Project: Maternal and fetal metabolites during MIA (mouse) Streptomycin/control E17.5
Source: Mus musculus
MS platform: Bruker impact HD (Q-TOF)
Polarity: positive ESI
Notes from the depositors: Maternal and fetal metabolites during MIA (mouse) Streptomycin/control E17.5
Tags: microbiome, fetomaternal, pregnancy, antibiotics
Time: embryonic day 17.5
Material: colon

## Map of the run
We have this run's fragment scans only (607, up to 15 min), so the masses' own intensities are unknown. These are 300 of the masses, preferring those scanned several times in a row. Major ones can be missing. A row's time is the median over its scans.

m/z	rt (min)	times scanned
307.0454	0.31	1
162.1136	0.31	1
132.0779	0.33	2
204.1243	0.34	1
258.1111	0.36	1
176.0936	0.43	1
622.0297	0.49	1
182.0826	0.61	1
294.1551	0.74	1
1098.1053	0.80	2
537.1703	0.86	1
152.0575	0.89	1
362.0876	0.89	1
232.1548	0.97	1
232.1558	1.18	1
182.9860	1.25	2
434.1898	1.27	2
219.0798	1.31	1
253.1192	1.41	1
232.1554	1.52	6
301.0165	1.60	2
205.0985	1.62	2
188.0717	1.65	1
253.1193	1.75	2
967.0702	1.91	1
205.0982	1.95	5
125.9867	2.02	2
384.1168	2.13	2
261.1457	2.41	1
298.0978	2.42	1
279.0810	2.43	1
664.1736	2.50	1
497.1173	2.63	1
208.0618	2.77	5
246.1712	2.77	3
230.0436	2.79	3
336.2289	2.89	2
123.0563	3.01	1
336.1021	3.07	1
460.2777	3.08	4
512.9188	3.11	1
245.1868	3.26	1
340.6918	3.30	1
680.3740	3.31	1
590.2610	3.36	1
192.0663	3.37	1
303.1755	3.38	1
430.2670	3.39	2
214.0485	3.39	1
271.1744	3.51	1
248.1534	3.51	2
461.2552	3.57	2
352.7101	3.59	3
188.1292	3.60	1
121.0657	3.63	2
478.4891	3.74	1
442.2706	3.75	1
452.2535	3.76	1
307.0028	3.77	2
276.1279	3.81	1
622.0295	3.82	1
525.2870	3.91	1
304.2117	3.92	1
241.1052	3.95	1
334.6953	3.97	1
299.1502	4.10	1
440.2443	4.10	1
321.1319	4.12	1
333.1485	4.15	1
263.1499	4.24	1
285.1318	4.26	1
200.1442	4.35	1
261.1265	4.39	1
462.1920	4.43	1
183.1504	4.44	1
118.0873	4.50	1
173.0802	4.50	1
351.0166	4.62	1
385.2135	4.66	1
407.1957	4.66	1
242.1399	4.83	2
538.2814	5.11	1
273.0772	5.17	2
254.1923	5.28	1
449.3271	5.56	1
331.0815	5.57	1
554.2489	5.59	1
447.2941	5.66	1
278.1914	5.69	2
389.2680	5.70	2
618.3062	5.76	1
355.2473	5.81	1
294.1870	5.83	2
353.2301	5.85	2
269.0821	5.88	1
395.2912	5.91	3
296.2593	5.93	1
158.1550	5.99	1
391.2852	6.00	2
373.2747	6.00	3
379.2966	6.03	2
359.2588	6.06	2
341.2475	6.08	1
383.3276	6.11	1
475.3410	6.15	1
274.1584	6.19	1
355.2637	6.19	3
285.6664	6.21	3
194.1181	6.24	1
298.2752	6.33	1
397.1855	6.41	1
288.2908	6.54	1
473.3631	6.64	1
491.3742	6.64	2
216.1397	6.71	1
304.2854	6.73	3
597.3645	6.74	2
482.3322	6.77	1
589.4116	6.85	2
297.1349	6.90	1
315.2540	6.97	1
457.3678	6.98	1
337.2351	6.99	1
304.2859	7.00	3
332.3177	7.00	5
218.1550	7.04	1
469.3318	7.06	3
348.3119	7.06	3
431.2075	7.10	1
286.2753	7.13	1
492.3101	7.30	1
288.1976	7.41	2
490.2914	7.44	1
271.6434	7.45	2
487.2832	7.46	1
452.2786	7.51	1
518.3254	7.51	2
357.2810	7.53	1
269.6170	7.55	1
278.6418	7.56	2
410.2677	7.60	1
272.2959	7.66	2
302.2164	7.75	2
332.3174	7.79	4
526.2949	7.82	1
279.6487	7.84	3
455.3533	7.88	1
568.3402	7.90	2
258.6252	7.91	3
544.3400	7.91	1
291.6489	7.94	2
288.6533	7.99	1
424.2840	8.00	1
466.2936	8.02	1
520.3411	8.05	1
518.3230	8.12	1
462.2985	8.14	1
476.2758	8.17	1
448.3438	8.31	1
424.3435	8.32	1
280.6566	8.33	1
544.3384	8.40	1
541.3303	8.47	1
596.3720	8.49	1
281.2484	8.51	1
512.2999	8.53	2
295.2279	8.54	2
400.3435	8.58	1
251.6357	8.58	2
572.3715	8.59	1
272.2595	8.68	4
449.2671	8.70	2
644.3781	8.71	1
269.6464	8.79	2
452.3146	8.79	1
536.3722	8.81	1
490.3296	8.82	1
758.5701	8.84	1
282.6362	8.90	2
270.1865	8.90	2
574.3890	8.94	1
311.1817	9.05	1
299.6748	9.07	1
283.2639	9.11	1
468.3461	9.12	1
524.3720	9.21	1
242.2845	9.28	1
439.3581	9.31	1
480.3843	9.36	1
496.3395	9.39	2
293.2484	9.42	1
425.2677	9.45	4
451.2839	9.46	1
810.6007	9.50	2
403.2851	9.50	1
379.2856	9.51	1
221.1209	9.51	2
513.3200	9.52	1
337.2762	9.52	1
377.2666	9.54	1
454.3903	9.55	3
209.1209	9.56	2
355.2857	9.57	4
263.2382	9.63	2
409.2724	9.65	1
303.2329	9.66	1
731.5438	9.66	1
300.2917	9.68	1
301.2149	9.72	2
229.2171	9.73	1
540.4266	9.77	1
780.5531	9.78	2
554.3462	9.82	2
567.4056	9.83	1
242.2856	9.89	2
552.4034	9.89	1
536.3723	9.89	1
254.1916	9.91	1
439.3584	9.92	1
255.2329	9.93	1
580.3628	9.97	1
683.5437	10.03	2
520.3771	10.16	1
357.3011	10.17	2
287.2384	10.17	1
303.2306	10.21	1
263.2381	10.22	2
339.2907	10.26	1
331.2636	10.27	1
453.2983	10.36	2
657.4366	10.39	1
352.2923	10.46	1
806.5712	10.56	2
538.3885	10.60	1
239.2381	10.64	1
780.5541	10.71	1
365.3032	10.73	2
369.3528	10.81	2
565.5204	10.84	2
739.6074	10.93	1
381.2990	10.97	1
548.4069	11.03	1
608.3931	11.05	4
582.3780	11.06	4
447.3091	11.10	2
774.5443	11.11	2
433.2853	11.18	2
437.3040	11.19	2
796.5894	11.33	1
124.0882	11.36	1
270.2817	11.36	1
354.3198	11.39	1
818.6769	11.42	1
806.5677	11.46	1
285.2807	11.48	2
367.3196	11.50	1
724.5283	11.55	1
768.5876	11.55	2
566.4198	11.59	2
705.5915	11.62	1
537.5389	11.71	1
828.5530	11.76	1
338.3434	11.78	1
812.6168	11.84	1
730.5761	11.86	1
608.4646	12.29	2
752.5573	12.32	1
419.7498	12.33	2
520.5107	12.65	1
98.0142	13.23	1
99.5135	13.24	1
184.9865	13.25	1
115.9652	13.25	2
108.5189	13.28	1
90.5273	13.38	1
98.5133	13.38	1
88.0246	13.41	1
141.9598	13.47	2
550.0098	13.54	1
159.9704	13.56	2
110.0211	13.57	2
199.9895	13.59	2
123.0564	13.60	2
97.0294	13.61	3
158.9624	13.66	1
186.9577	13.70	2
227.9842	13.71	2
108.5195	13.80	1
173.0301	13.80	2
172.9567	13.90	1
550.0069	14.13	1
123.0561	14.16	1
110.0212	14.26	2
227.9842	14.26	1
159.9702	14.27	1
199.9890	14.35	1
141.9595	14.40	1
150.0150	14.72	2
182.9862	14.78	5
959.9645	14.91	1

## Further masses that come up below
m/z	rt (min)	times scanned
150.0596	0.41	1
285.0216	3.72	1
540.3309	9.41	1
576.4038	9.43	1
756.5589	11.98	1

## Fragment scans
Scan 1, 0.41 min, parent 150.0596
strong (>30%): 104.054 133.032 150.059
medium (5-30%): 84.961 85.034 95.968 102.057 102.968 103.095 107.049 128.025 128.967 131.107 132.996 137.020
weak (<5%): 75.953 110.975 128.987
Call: Likely Methionine, CSCCC(N)C(=O)O (C5H11NO2S, [M+H]+). This scan alone may not settle the call.
Peak assignments:
  102.057 = C4H8NO2+
  104.054 = C4H10NS+
  133.032 = C5H9O2S+
  150.059 = C5H12NO2S+ precursor
Ranked candidates for C5H11NO2S [M+H]+:
  0.74 Methionine, CSCCC(N)C(=O)O
  0.26 other

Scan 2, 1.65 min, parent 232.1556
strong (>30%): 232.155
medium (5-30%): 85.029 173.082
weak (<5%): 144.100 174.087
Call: C11H21NO4, seen as [M+H]+: CAR 4:0.
Peak assignments:
  85.029 = C4H5O2+
  173.082 = C8H13O4+
  232.155 = C11H22NO4+ precursor

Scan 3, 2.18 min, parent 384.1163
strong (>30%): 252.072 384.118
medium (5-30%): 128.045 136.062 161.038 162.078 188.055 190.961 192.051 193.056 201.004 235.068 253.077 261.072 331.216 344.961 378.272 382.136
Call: [M+H]+ of C14H17N5O8; best candidate, uncertain: S-N6-succinyladenosine, O=C(O)CC(Nc1ncnc2c1ncn2C1OC(CO)C(O)C1O)C(=O)O. Class: Purine nucleosides.
Peak assignments:
  128.045 = C4H6N3O2+
  192.051 = C6H10NO6+
  201.004 = C7H5O7+
  235.068 = C6H11N4O6+
  252.072 = C8H14NO8+
  261.072 = C9H13N2O7+
  384.118 = C14H18N5O8+ precursor
Ranked candidates for C14H17N5O8 [M+H]+:
  0.63 S-N6-succinyladenosine, O=C(O)CC(Nc1ncnc2c1ncn2C1OC(CO)C(O)C1O)C(=O)O
  0.37 other

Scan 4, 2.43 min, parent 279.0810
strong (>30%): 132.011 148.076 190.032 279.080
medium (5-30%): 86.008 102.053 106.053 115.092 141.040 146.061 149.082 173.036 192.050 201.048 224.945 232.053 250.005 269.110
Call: [M+H]+ of C13H14N2O3S; best candidate, uncertain: O=C(O)C1CSC(Cc2c[nH]c3ccc(O)cc23)N1.

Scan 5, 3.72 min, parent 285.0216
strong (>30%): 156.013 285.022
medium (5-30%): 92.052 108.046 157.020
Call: [M+H]+ of C10H9ClN4O2S: Sulfachloropyridazine, Nc1ccc(S(=O)(=O)Nc2ccc(Cl)nn2)cc1, or an isomer much like it.
Peak assignments:
  108.046 = C6H6NO+
  156.013 = C6H6NO2S+
  285.022 = C10H10ClN4O2S+ precursor
Ranked candidates for C10H9ClN4O2S [M+H]+:
  0.44 Sulfachloropyridazine, Nc1ccc(S(=O)(=O)Nc2ccc(Cl)nn2)cc1
  0.04 Sulfaclozine, Nc1ccc(S(=O)(=O)Nc2cncc(Cl)n2)cc1
  0.52 other

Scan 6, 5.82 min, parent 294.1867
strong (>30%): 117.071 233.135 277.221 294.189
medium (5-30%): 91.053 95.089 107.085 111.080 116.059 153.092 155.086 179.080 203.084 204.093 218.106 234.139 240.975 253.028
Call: [M+H]+ of C20H23NO; best candidate, uncertain: Amitriptylinoxide, C[N+](C)([O-])CCC=C1c2ccccc2CCc2ccccc21.

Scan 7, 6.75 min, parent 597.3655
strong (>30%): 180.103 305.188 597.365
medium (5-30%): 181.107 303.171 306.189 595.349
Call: Likely Stercobilinogen, CCC1C(=O)NC(Cc2[nH]c(Cc3[nH]c(CC4NC(=O)C(C)C4CC)c(C)c3CCC(=O)O)c(CCC(=O)O)c2C)C1C (C33H48N4O6, [M+H]+).
Peak assignments:
  180.103 = C10H14NO2+
  303.171 = C17H23N2O3+
  305.188 = C17H25N2O3+
  597.365 = C33H49N4O6+ precursor
Ranked candidates for C33H48N4O6 [M+H]+:
  0.72 Stercobilinogen, CCC1C(=O)NC(Cc2[nH]c(Cc3[nH]c(CC4NC(=O)C(C)C4CC)c(C)c3CCC(=O)O)c(CCC(=O)O)c2C)C1C
  0.28 other

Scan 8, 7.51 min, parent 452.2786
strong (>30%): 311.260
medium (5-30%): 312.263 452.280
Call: LPE 16:1, C21H42NO7P, [M+H]+; lysophosphatidylethanolamine by its class-specific fragments.
Peak assignments:
  311.260 = C19H35O3+
  452.280 = C21H43NO7P+ precursor

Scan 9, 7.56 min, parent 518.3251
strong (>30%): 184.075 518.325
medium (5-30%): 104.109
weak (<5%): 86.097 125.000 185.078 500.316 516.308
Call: Lipid: LPC 18:3 (C26H48NO7P, [M+H]+).
Peak assignments:
  86.097 = C5H12N+
  104.109 = C5H14NO+
  125.000 = C2H6O4P+
  184.075 = C5H15NO4P+
  500.316 = C26H47NO6P+
  518.325 = C26H49NO7P+ precursor

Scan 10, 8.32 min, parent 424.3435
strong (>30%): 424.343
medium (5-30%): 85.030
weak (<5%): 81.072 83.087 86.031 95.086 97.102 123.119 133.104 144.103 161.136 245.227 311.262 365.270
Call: [M+H]+ of CAR 18:2, C25H45NO4 (rule-based lipid annotation).
Peak assignments:
  81.072 = C6H9+
  83.087 = C6H11+
  85.030 = C4H5O2+
  95.086 = C7H11+
  97.102 = C7H13+
  144.103 = C7H14NO2+
  245.227 = C18H29+
  311.262 = C19H35O3+
  365.270 = C22H37O4+
  424.343 = C25H46NO4+ precursor

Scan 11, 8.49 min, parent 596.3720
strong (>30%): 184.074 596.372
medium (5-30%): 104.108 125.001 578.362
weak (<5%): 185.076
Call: Level 3: LPC 24:6 | C32H54NO7P | [M+H]+.
Peak assignments:
  104.108 = C5H14NO+
  125.001 = C2H6O4P+
  184.074 = C5H15NO4P+
  578.362 = C32H53NO6P+
  596.372 = C32H55NO7P+ precursor

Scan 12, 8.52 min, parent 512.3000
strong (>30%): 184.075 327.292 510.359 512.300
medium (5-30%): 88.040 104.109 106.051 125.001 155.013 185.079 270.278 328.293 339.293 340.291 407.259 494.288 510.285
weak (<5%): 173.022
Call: Tentatively the lipid LPS 17:0 (C23H46NO9P, [M+H]+).
Peak assignments:
  88.040 = C3H6NO2+
  104.109 = C5H14NO+
  106.051 = C3H8NO3+
  125.001 = C2H6O4P+
  173.022 = C3H10O6P+
  184.075 = C5H15NO4P+
  327.292 = C20H39O3+
  339.293 = C21H39O3+
  407.259 = C20H40O6P+
  494.288 = C23H45NO8P+
  512.300 = C23H47NO9P+ precursor

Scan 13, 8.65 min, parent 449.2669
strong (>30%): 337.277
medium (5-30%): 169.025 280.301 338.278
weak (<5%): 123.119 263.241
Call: Tentatively CCCCCC=CCC=CCCCCCCCC(=O)OCC(O)COP(=O)(O)OC or a related isomer (C22H41O7P, [M+H]+). Class: Glycerophospholipids.
Peak assignments:
  123.119 = C9H15+
  337.277 = C21H37O3+
Ranked candidates for C22H41O7P [M+H]+:
  0.35 CCCCCC=CCC=CCCCCCCCC(=O)OCC(O)COP(=O)(O)OC
  0.04 CCCCCC=CCC=CCCCCCCCC(=O)OC(CO)COP(=O)(O)OC (in silico)
  0.61 other

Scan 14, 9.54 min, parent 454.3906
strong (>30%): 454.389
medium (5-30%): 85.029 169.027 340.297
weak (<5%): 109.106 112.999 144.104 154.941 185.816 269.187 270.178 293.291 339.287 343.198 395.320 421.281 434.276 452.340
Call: Fragments are those of a acylcarnitine. Mass fits CAR 20:1, C27H51NO4, as [M+H]+.
Peak assignments:
  85.029 = C4H5O2+
  144.104 = C7H14NO2+
  395.320 = C24H43O4+
  454.389 = C27H52NO4+ precursor

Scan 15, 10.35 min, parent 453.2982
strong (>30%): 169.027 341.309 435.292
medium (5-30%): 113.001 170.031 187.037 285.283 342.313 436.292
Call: Tentatively CCCCCCCCCCCCCCCCCC(=O)OCC(O)COP(=O)(O)OC or a related isomer (C22H45O7P, [M+H]+).
Peak assignments:
  113.001 = CH6O4P+
  169.027 = C4H10O5P+
  187.037 = C4H12O6P+
  285.283 = C18H37O2+
  341.309 = C21H41O3+
  435.292 = C22H44O6P+
Ranked candidates for C22H45O7P [M+H]+:
  0.38 CCCCCCCCCCCCCCCCCC(=O)OCC(O)COP(=O)(O)OC
  0.03 CCCCCCCCCCCCCCCCCC(=O)OC(CO)COP(=O)(O)OC (in silico)
  0.59 other

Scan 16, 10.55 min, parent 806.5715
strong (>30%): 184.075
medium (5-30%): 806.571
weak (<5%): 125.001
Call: Lipid PC 38:6 (C46H80NO8P, [M+H]+); chains and positions are not fixed.
Peak assignments:
  125.001 = C2H6O4P+
  184.075 = C5H15NO4P+
  806.571 = C46H81NO8P+ precursor

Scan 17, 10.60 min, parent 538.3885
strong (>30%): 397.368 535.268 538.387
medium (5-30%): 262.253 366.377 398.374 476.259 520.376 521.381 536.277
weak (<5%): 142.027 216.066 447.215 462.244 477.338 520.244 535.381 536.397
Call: lysophosphatidylethanolamine; LPE 22:0; C27H56NO7P; [M+H]+.
Peak assignments:
  142.027 = C2H9NO4P+
  262.253 = C18H32N+
  366.377 = C24H48NO+
  397.368 = C25H49O3+
  477.338 = C25H50O6P+
  520.376 = C27H55NO6P+
  538.387 = C27H57NO7P+ precursor

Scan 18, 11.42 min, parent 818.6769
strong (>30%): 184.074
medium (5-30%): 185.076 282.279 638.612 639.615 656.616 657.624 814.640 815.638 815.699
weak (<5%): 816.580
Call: Tentatively the lipid SM 40:2;O3 (C45H89N2O7P, [M+NH4]+).

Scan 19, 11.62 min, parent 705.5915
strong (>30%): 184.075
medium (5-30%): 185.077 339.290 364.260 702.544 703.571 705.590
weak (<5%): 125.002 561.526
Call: [M+H]+ of SM 34:0;O2, C39H81N2O6P (rule-based lipid annotation).
Peak assignments:
  125.002 = C2H6O4P+
  184.075 = C5H15NO4P+
  339.290 = C21H39O3+
  705.590 = C39H82N2O6P+ precursor

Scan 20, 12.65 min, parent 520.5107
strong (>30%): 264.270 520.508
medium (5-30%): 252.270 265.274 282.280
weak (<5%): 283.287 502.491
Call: Level 3: Cer 18:1;O2/16:0 | C34H67NO3 | [M+H-H2O]+.
Peak assignments:
  252.270 = C17H34N+
  264.270 = C18H34N+
  282.280 = C18H36NO+
  520.508 = C34H66NO2+ precursor

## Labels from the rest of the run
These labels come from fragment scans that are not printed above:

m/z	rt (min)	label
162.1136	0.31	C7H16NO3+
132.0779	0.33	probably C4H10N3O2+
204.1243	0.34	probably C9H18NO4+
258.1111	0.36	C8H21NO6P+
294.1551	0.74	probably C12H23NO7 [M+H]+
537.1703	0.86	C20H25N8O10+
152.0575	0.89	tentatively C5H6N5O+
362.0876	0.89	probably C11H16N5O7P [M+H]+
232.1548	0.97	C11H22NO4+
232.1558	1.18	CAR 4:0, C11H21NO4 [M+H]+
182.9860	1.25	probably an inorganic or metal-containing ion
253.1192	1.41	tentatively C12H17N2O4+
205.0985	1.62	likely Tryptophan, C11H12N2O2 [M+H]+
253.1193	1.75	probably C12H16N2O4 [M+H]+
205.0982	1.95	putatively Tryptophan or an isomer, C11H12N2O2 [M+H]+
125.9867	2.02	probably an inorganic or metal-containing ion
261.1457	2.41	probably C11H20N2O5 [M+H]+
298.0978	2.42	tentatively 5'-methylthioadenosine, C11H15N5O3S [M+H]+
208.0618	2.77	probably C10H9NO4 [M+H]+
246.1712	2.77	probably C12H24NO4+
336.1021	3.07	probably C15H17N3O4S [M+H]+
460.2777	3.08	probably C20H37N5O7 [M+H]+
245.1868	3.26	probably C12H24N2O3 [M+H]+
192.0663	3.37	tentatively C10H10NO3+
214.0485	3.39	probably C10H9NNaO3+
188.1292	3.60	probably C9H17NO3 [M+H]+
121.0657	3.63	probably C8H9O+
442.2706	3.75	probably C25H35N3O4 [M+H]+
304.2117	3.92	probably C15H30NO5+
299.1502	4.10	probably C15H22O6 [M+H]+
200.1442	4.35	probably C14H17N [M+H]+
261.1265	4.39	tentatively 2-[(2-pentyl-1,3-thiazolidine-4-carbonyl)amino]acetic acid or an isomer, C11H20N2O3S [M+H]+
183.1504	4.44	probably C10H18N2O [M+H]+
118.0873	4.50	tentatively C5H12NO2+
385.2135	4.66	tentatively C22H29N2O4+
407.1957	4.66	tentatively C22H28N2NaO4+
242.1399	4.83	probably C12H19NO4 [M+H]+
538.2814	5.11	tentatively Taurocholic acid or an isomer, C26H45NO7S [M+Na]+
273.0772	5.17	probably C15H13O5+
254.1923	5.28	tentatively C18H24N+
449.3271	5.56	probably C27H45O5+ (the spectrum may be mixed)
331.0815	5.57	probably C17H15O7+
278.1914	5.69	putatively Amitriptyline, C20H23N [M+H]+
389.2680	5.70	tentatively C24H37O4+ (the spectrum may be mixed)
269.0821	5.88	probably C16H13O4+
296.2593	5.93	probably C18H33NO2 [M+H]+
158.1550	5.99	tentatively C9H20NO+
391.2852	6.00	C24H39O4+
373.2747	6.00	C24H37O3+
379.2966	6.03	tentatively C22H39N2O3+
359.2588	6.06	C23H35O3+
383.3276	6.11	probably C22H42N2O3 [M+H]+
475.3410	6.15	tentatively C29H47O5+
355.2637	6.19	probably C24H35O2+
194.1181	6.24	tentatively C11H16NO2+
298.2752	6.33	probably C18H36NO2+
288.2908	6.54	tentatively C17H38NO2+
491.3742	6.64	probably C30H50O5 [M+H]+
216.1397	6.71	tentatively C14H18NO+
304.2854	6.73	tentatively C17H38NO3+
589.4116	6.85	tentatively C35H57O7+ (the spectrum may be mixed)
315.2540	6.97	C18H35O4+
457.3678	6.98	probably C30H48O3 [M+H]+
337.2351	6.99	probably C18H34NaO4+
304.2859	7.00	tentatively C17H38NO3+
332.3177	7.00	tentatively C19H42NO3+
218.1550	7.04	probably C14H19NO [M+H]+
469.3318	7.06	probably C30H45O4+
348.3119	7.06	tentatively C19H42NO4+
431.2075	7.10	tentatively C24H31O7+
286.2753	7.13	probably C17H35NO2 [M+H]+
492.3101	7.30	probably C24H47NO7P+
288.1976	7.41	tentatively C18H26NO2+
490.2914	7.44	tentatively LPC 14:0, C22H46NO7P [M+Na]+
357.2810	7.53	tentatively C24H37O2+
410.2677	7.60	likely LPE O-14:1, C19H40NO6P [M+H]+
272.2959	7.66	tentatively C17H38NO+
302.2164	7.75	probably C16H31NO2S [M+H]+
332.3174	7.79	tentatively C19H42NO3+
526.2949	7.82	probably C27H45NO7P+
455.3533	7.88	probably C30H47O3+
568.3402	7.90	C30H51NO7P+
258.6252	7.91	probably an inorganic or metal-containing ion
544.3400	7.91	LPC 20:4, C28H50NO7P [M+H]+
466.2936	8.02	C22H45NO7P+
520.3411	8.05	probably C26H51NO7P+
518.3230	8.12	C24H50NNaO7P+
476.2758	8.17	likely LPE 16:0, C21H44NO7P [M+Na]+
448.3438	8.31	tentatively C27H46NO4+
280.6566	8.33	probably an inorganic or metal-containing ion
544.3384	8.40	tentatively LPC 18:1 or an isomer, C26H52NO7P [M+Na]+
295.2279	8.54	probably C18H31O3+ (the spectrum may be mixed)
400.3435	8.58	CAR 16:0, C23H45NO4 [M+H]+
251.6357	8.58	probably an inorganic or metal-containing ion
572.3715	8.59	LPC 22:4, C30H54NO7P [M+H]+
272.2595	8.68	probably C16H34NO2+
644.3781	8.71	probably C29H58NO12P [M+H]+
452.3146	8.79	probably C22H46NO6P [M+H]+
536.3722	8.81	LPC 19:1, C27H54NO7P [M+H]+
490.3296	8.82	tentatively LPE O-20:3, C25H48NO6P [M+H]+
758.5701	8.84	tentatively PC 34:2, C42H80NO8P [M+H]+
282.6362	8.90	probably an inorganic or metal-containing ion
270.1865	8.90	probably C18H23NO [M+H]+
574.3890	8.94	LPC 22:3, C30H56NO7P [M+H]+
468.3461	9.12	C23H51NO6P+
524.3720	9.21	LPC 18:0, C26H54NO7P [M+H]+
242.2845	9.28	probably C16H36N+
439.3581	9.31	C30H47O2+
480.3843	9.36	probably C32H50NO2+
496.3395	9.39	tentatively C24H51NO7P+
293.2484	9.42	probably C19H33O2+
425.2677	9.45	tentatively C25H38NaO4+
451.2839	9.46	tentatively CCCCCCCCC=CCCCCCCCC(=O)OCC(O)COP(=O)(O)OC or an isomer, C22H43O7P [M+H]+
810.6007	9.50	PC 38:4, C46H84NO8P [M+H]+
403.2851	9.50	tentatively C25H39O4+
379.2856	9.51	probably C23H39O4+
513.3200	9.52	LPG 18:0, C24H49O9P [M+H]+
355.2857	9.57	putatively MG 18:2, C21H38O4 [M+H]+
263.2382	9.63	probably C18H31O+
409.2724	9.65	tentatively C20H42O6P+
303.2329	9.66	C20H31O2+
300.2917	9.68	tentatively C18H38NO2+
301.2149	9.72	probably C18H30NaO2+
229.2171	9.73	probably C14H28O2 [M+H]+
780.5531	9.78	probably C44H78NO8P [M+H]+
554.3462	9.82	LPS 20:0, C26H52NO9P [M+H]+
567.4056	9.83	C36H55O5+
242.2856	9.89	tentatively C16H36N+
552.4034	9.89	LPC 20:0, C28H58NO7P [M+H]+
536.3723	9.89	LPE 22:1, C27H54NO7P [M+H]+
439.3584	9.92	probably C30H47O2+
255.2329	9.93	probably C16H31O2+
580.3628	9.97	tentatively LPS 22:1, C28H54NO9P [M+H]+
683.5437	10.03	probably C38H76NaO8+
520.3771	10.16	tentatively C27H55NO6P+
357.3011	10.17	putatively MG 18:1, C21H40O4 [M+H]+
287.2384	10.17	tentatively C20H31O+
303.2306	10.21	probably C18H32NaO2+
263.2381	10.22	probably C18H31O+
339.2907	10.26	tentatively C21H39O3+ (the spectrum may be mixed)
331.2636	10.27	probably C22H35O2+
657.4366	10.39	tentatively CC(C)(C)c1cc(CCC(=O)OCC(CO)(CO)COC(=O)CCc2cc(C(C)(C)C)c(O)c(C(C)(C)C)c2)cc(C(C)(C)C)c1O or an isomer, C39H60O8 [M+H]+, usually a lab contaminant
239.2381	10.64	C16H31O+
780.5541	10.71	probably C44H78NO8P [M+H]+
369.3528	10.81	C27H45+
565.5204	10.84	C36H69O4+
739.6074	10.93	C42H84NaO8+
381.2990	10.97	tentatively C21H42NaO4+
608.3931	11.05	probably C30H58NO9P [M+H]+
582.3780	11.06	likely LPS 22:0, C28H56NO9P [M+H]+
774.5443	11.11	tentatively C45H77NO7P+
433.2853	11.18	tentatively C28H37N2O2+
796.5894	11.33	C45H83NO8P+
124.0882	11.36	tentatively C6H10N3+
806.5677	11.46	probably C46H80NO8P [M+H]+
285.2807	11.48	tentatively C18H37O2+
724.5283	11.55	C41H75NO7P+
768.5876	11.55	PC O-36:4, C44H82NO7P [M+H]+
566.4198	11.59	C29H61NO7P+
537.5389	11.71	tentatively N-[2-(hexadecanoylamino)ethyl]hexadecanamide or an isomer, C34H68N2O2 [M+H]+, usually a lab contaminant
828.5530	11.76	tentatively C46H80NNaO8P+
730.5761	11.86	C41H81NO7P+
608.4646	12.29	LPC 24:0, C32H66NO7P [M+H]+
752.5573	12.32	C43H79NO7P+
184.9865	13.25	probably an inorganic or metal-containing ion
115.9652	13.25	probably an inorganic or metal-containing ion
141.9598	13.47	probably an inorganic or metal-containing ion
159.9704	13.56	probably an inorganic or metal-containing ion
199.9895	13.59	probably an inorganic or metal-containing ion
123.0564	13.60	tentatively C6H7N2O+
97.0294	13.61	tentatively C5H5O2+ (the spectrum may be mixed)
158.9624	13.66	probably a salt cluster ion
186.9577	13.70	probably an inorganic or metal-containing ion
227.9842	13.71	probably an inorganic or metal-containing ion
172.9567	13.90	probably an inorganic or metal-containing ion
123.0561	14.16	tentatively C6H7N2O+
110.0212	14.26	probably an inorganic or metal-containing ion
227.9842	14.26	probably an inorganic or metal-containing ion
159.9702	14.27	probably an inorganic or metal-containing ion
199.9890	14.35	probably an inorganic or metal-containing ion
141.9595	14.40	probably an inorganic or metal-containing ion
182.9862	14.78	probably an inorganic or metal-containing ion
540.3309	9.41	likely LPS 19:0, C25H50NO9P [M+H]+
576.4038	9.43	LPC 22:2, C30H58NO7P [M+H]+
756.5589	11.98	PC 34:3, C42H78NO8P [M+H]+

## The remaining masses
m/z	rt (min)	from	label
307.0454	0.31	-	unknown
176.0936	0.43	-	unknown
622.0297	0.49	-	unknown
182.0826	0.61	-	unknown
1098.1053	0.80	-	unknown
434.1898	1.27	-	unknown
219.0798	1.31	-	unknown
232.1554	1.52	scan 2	putatively CAR 4:0, C11H21NO4 [M+H]+
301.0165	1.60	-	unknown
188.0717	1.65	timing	probably [M+H-NH3]+ of the molecule that gives 205.0985 (likely Tryptophan)
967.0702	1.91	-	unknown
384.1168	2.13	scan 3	tentatively S-N6-succinyladenosine, C14H17N5O8 [M+H]+
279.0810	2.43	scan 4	tentatively O=C(O)C1CSC(Cc2c[nH]c3ccc(O)cc23)N1, C13H14N2O3S [M+H]+
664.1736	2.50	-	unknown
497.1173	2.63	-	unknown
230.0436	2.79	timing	probably [M+Na]+ of the molecule that gives 208.0618 (C10H9NO4)
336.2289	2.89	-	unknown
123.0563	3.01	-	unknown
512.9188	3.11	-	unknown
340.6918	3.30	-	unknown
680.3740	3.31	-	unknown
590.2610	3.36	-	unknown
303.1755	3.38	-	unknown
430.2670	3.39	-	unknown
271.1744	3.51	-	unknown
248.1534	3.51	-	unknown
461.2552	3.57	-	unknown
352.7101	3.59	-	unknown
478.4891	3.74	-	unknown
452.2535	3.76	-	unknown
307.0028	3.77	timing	probably [M+Na]+ of the molecule that gives 285.0216 (Sulfachloropyridazine or an isomer), often an added standard
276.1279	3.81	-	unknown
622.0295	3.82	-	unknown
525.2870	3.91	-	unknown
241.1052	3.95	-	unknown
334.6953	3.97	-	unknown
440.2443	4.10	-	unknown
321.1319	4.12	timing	probably [M+Na]+ of the molecule that gives 299.1502 (C15H22O6)
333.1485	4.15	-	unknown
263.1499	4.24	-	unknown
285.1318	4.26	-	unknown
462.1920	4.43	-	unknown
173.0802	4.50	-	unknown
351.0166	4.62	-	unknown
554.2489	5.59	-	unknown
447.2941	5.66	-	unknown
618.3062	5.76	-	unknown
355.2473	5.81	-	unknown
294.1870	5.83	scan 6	tentatively Amitriptylinoxide, C20H23NO [M+H]+
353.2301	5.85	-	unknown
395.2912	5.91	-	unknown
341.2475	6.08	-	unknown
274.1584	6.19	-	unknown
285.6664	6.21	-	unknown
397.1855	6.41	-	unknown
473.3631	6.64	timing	probably [M+H-H2O]+ of the molecule that gives 491.3742 (C30H50O5)
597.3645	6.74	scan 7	likely Stercobilinogen, C33H48N4O6 [M+H]+
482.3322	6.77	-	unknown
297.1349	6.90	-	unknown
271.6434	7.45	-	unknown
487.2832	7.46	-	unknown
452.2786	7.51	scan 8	LPE 16:1, C21H42NO7P [M+H]+
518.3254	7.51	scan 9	LPC 18:3, C26H48NO7P [M+H]+
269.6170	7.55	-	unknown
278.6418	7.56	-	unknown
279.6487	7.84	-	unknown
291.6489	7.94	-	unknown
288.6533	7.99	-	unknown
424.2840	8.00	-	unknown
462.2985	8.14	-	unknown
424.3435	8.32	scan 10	CAR 18:2, C25H45NO4 [M+H]+
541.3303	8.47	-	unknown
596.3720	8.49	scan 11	LPC 24:6, C32H54NO7P [M+H]+
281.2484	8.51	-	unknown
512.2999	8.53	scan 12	tentatively LPS 17:0, C23H46NO9P [M+H]+
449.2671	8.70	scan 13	tentatively CCCCCC=CCC=CCCCCCCCC(=O)OCC(O)COP(=O)(O)OC or an isomer, C22H41O7P [M+H]+
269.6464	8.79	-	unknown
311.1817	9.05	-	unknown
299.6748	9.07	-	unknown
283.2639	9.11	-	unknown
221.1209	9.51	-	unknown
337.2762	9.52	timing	probably [M+H-H2O]+ of the molecule that gives 355.2857 (putatively MG 18:2)
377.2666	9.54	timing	probably [M+Na]+ of the molecule that gives 355.2857 (putatively MG 18:2)
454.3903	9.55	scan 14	CAR 20:1, C27H51NO4 [M+H]+
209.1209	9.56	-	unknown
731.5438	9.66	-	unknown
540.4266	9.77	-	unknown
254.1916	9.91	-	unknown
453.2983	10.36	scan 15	tentatively CCCCCCCCCCCCCCCCCC(=O)OCC(O)COP(=O)(O)OC or an isomer, C22H45O7P [M+H]+
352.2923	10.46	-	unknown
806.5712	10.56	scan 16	PC 38:6, C46H80NO8P [M+H]+
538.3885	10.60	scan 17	LPE 22:0, C27H56NO7P [M+H]+
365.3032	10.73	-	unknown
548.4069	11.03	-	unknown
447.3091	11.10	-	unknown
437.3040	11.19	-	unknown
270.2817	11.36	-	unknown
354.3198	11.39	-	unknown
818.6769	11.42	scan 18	tentatively SM 40:2;O3, C45H89N2O7P [M+NH4]+
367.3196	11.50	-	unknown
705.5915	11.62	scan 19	SM 34:0;O2, C39H81N2O6P [M+H]+
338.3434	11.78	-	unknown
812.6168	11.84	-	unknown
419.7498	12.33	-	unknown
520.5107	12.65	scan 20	Cer 18:1;O2/16:0, C34H67NO3 [M+H-H2O]+
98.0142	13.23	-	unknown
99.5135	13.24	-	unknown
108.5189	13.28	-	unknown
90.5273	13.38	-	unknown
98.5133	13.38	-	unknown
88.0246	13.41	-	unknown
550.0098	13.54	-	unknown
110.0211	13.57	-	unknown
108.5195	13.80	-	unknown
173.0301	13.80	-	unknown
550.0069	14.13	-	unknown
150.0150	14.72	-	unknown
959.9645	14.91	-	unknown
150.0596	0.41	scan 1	likely Methionine, C5H11NO2S [M+H]+
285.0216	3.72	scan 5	Sulfachloropyridazine or an isomer, C10H9ClN4O2S [M+H]+, often an added standard

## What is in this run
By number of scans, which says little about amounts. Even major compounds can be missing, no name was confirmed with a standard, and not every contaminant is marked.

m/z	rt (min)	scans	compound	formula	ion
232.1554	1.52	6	putatively CAR 4:0	C11H21NO4	[M+H]+
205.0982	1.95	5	putatively Tryptophan or an isomer	C11H12N2O2	[M+H]+
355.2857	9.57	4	putatively MG 18:2	C21H38O4	[M+H]+
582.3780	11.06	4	likely LPS 22:0	C28H56NO9P	[M+H]+
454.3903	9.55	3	CAR 20:1	C27H51NO4	[M+H]+
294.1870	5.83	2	tentatively Amitriptylinoxide	C20H23NO	[M+H]+
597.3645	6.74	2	likely Stercobilinogen	C33H48N4O6	[M+H]+
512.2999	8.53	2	tentatively LPS 17:0	C23H46NO9P	[M+H]+
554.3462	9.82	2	LPS 20:0	C26H52NO9P	[M+H]+
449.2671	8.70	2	tentatively CCCCCC=CCC=CCCCCCCCC(=O)OCC(O)COP(=O)(O)OC or an isomer	C22H41O7P	[M+H]+
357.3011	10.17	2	putatively MG 18:1	C21H40O4	[M+H]+
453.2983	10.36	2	tentatively CCCCCCCCCCCCCCCCCC(=O)OCC(O)COP(=O)(O)OC or an isomer	C22H45O7P	[M+H]+
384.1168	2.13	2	tentatively S-N6-succinyladenosine	C14H17N5O8	[M+H]+
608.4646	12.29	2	LPC 24:0	C32H66NO7P	[M+H]+
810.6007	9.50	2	PC 38:4	C46H84NO8P	[M+H]+
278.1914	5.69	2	putatively Amitriptyline	C20H23N	[M+H]+
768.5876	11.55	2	PC O-36:4	C44H82NO7P	[M+H]+
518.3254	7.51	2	LPC 18:3	C26H48NO7P	[M+H]+
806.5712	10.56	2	PC 38:6	C46H80NO8P	[M+H]+
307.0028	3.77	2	Sulfachloropyridazine or an isomer, often an added standard	C10H9ClN4O2S	probably [M+Na]+
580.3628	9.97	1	tentatively LPS 22:1	C28H54NO9P	[M+H]+
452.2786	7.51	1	LPE 16:1	C21H42NO7P	[M+H]+
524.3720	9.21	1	LPC 18:0	C26H54NO7P	[M+H]+
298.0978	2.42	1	tentatively 5'-methylthioadenosine	C11H15N5O3S	[M+H]+
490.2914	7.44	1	tentatively LPC 14:0	C22H46NO7P	[M+Na]+
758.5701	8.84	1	tentatively PC 34:2	C42H80NO8P	[M+H]+
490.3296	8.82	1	tentatively LPE O-20:3	C25H48NO6P	[M+H]+
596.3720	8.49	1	LPC 24:6	C32H54NO7P	[M+H]+
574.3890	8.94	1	LPC 22:3	C30H56NO7P	[M+H]+
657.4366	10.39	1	tentatively CC(C)(C)c1cc(CCC(=O)OCC(CO)(CO)COC(=O)CCc2cc(C(C)(C)C)c(O)c(C(C)(C)C)c2)cc(C(C)(C)C)c1O or an isomer, usually a lab contaminant	C39H60O8	[M+H]+
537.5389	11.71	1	tentatively N-[2-(hexadecanoylamino)ethyl]hexadecanamide or an isomer, usually a lab contaminant	C34H68N2O2	[M+H]+
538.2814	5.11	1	tentatively Taurocholic acid or an isomer	C26H45NO7S	[M+Na]+
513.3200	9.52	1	LPG 18:0	C24H49O9P	[M+H]+
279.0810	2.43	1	tentatively O=C(O)C1CSC(Cc2c[nH]c3ccc(O)cc23)N1	C13H14N2O3S	[M+H]+
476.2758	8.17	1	likely LPE 16:0	C21H44NO7P	[M+Na]+
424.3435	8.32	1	CAR 18:2	C25H45NO4	[M+H]+
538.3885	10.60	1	LPE 22:0	C27H56NO7P	[M+H]+
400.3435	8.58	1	CAR 16:0	C23H45NO4	[M+H]+
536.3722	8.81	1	LPC 19:1	C27H54NO7P	[M+H]+
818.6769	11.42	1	tentatively SM 40:2;O3	C45H89N2O7P	[M+NH4]+
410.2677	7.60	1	likely LPE O-14:1	C19H40NO6P	[M+H]+
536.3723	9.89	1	LPE 22:1	C27H54NO7P	[M+H]+
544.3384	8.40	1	tentatively LPC 18:1 or an isomer	C26H52NO7P	[M+Na]+
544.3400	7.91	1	LPC 20:4	C28H50NO7P	[M+H]+
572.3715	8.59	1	LPC 22:4	C30H54NO7P	[M+H]+
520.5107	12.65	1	Cer 18:1;O2/16:0	C34H67NO3	[M+H-H2O]+
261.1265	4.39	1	tentatively 2-[(2-pentyl-1,3-thiazolidine-4-carbonyl)amino]acetic acid or an isomer	C11H20N2O3S	[M+H]+
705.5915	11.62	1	SM 34:0;O2	C39H81N2O6P	[M+H]+
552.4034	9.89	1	LPC 20:0	C28H58NO7P	[M+H]+
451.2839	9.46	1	tentatively CCCCCCCCC=CCCCCCCCC(=O)OCC(O)COP(=O)(O)OC or an isomer	C22H43O7P	[M+H]+
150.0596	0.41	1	likely Methionine	C5H11NO2S	[M+H]+
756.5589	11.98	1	PC 34:3	C42H78NO8P	[M+H]+
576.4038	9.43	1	LPC 22:2	C30H58NO7P	[M+H]+
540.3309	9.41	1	likely LPS 19:0	C25H50NO9P	[M+H]+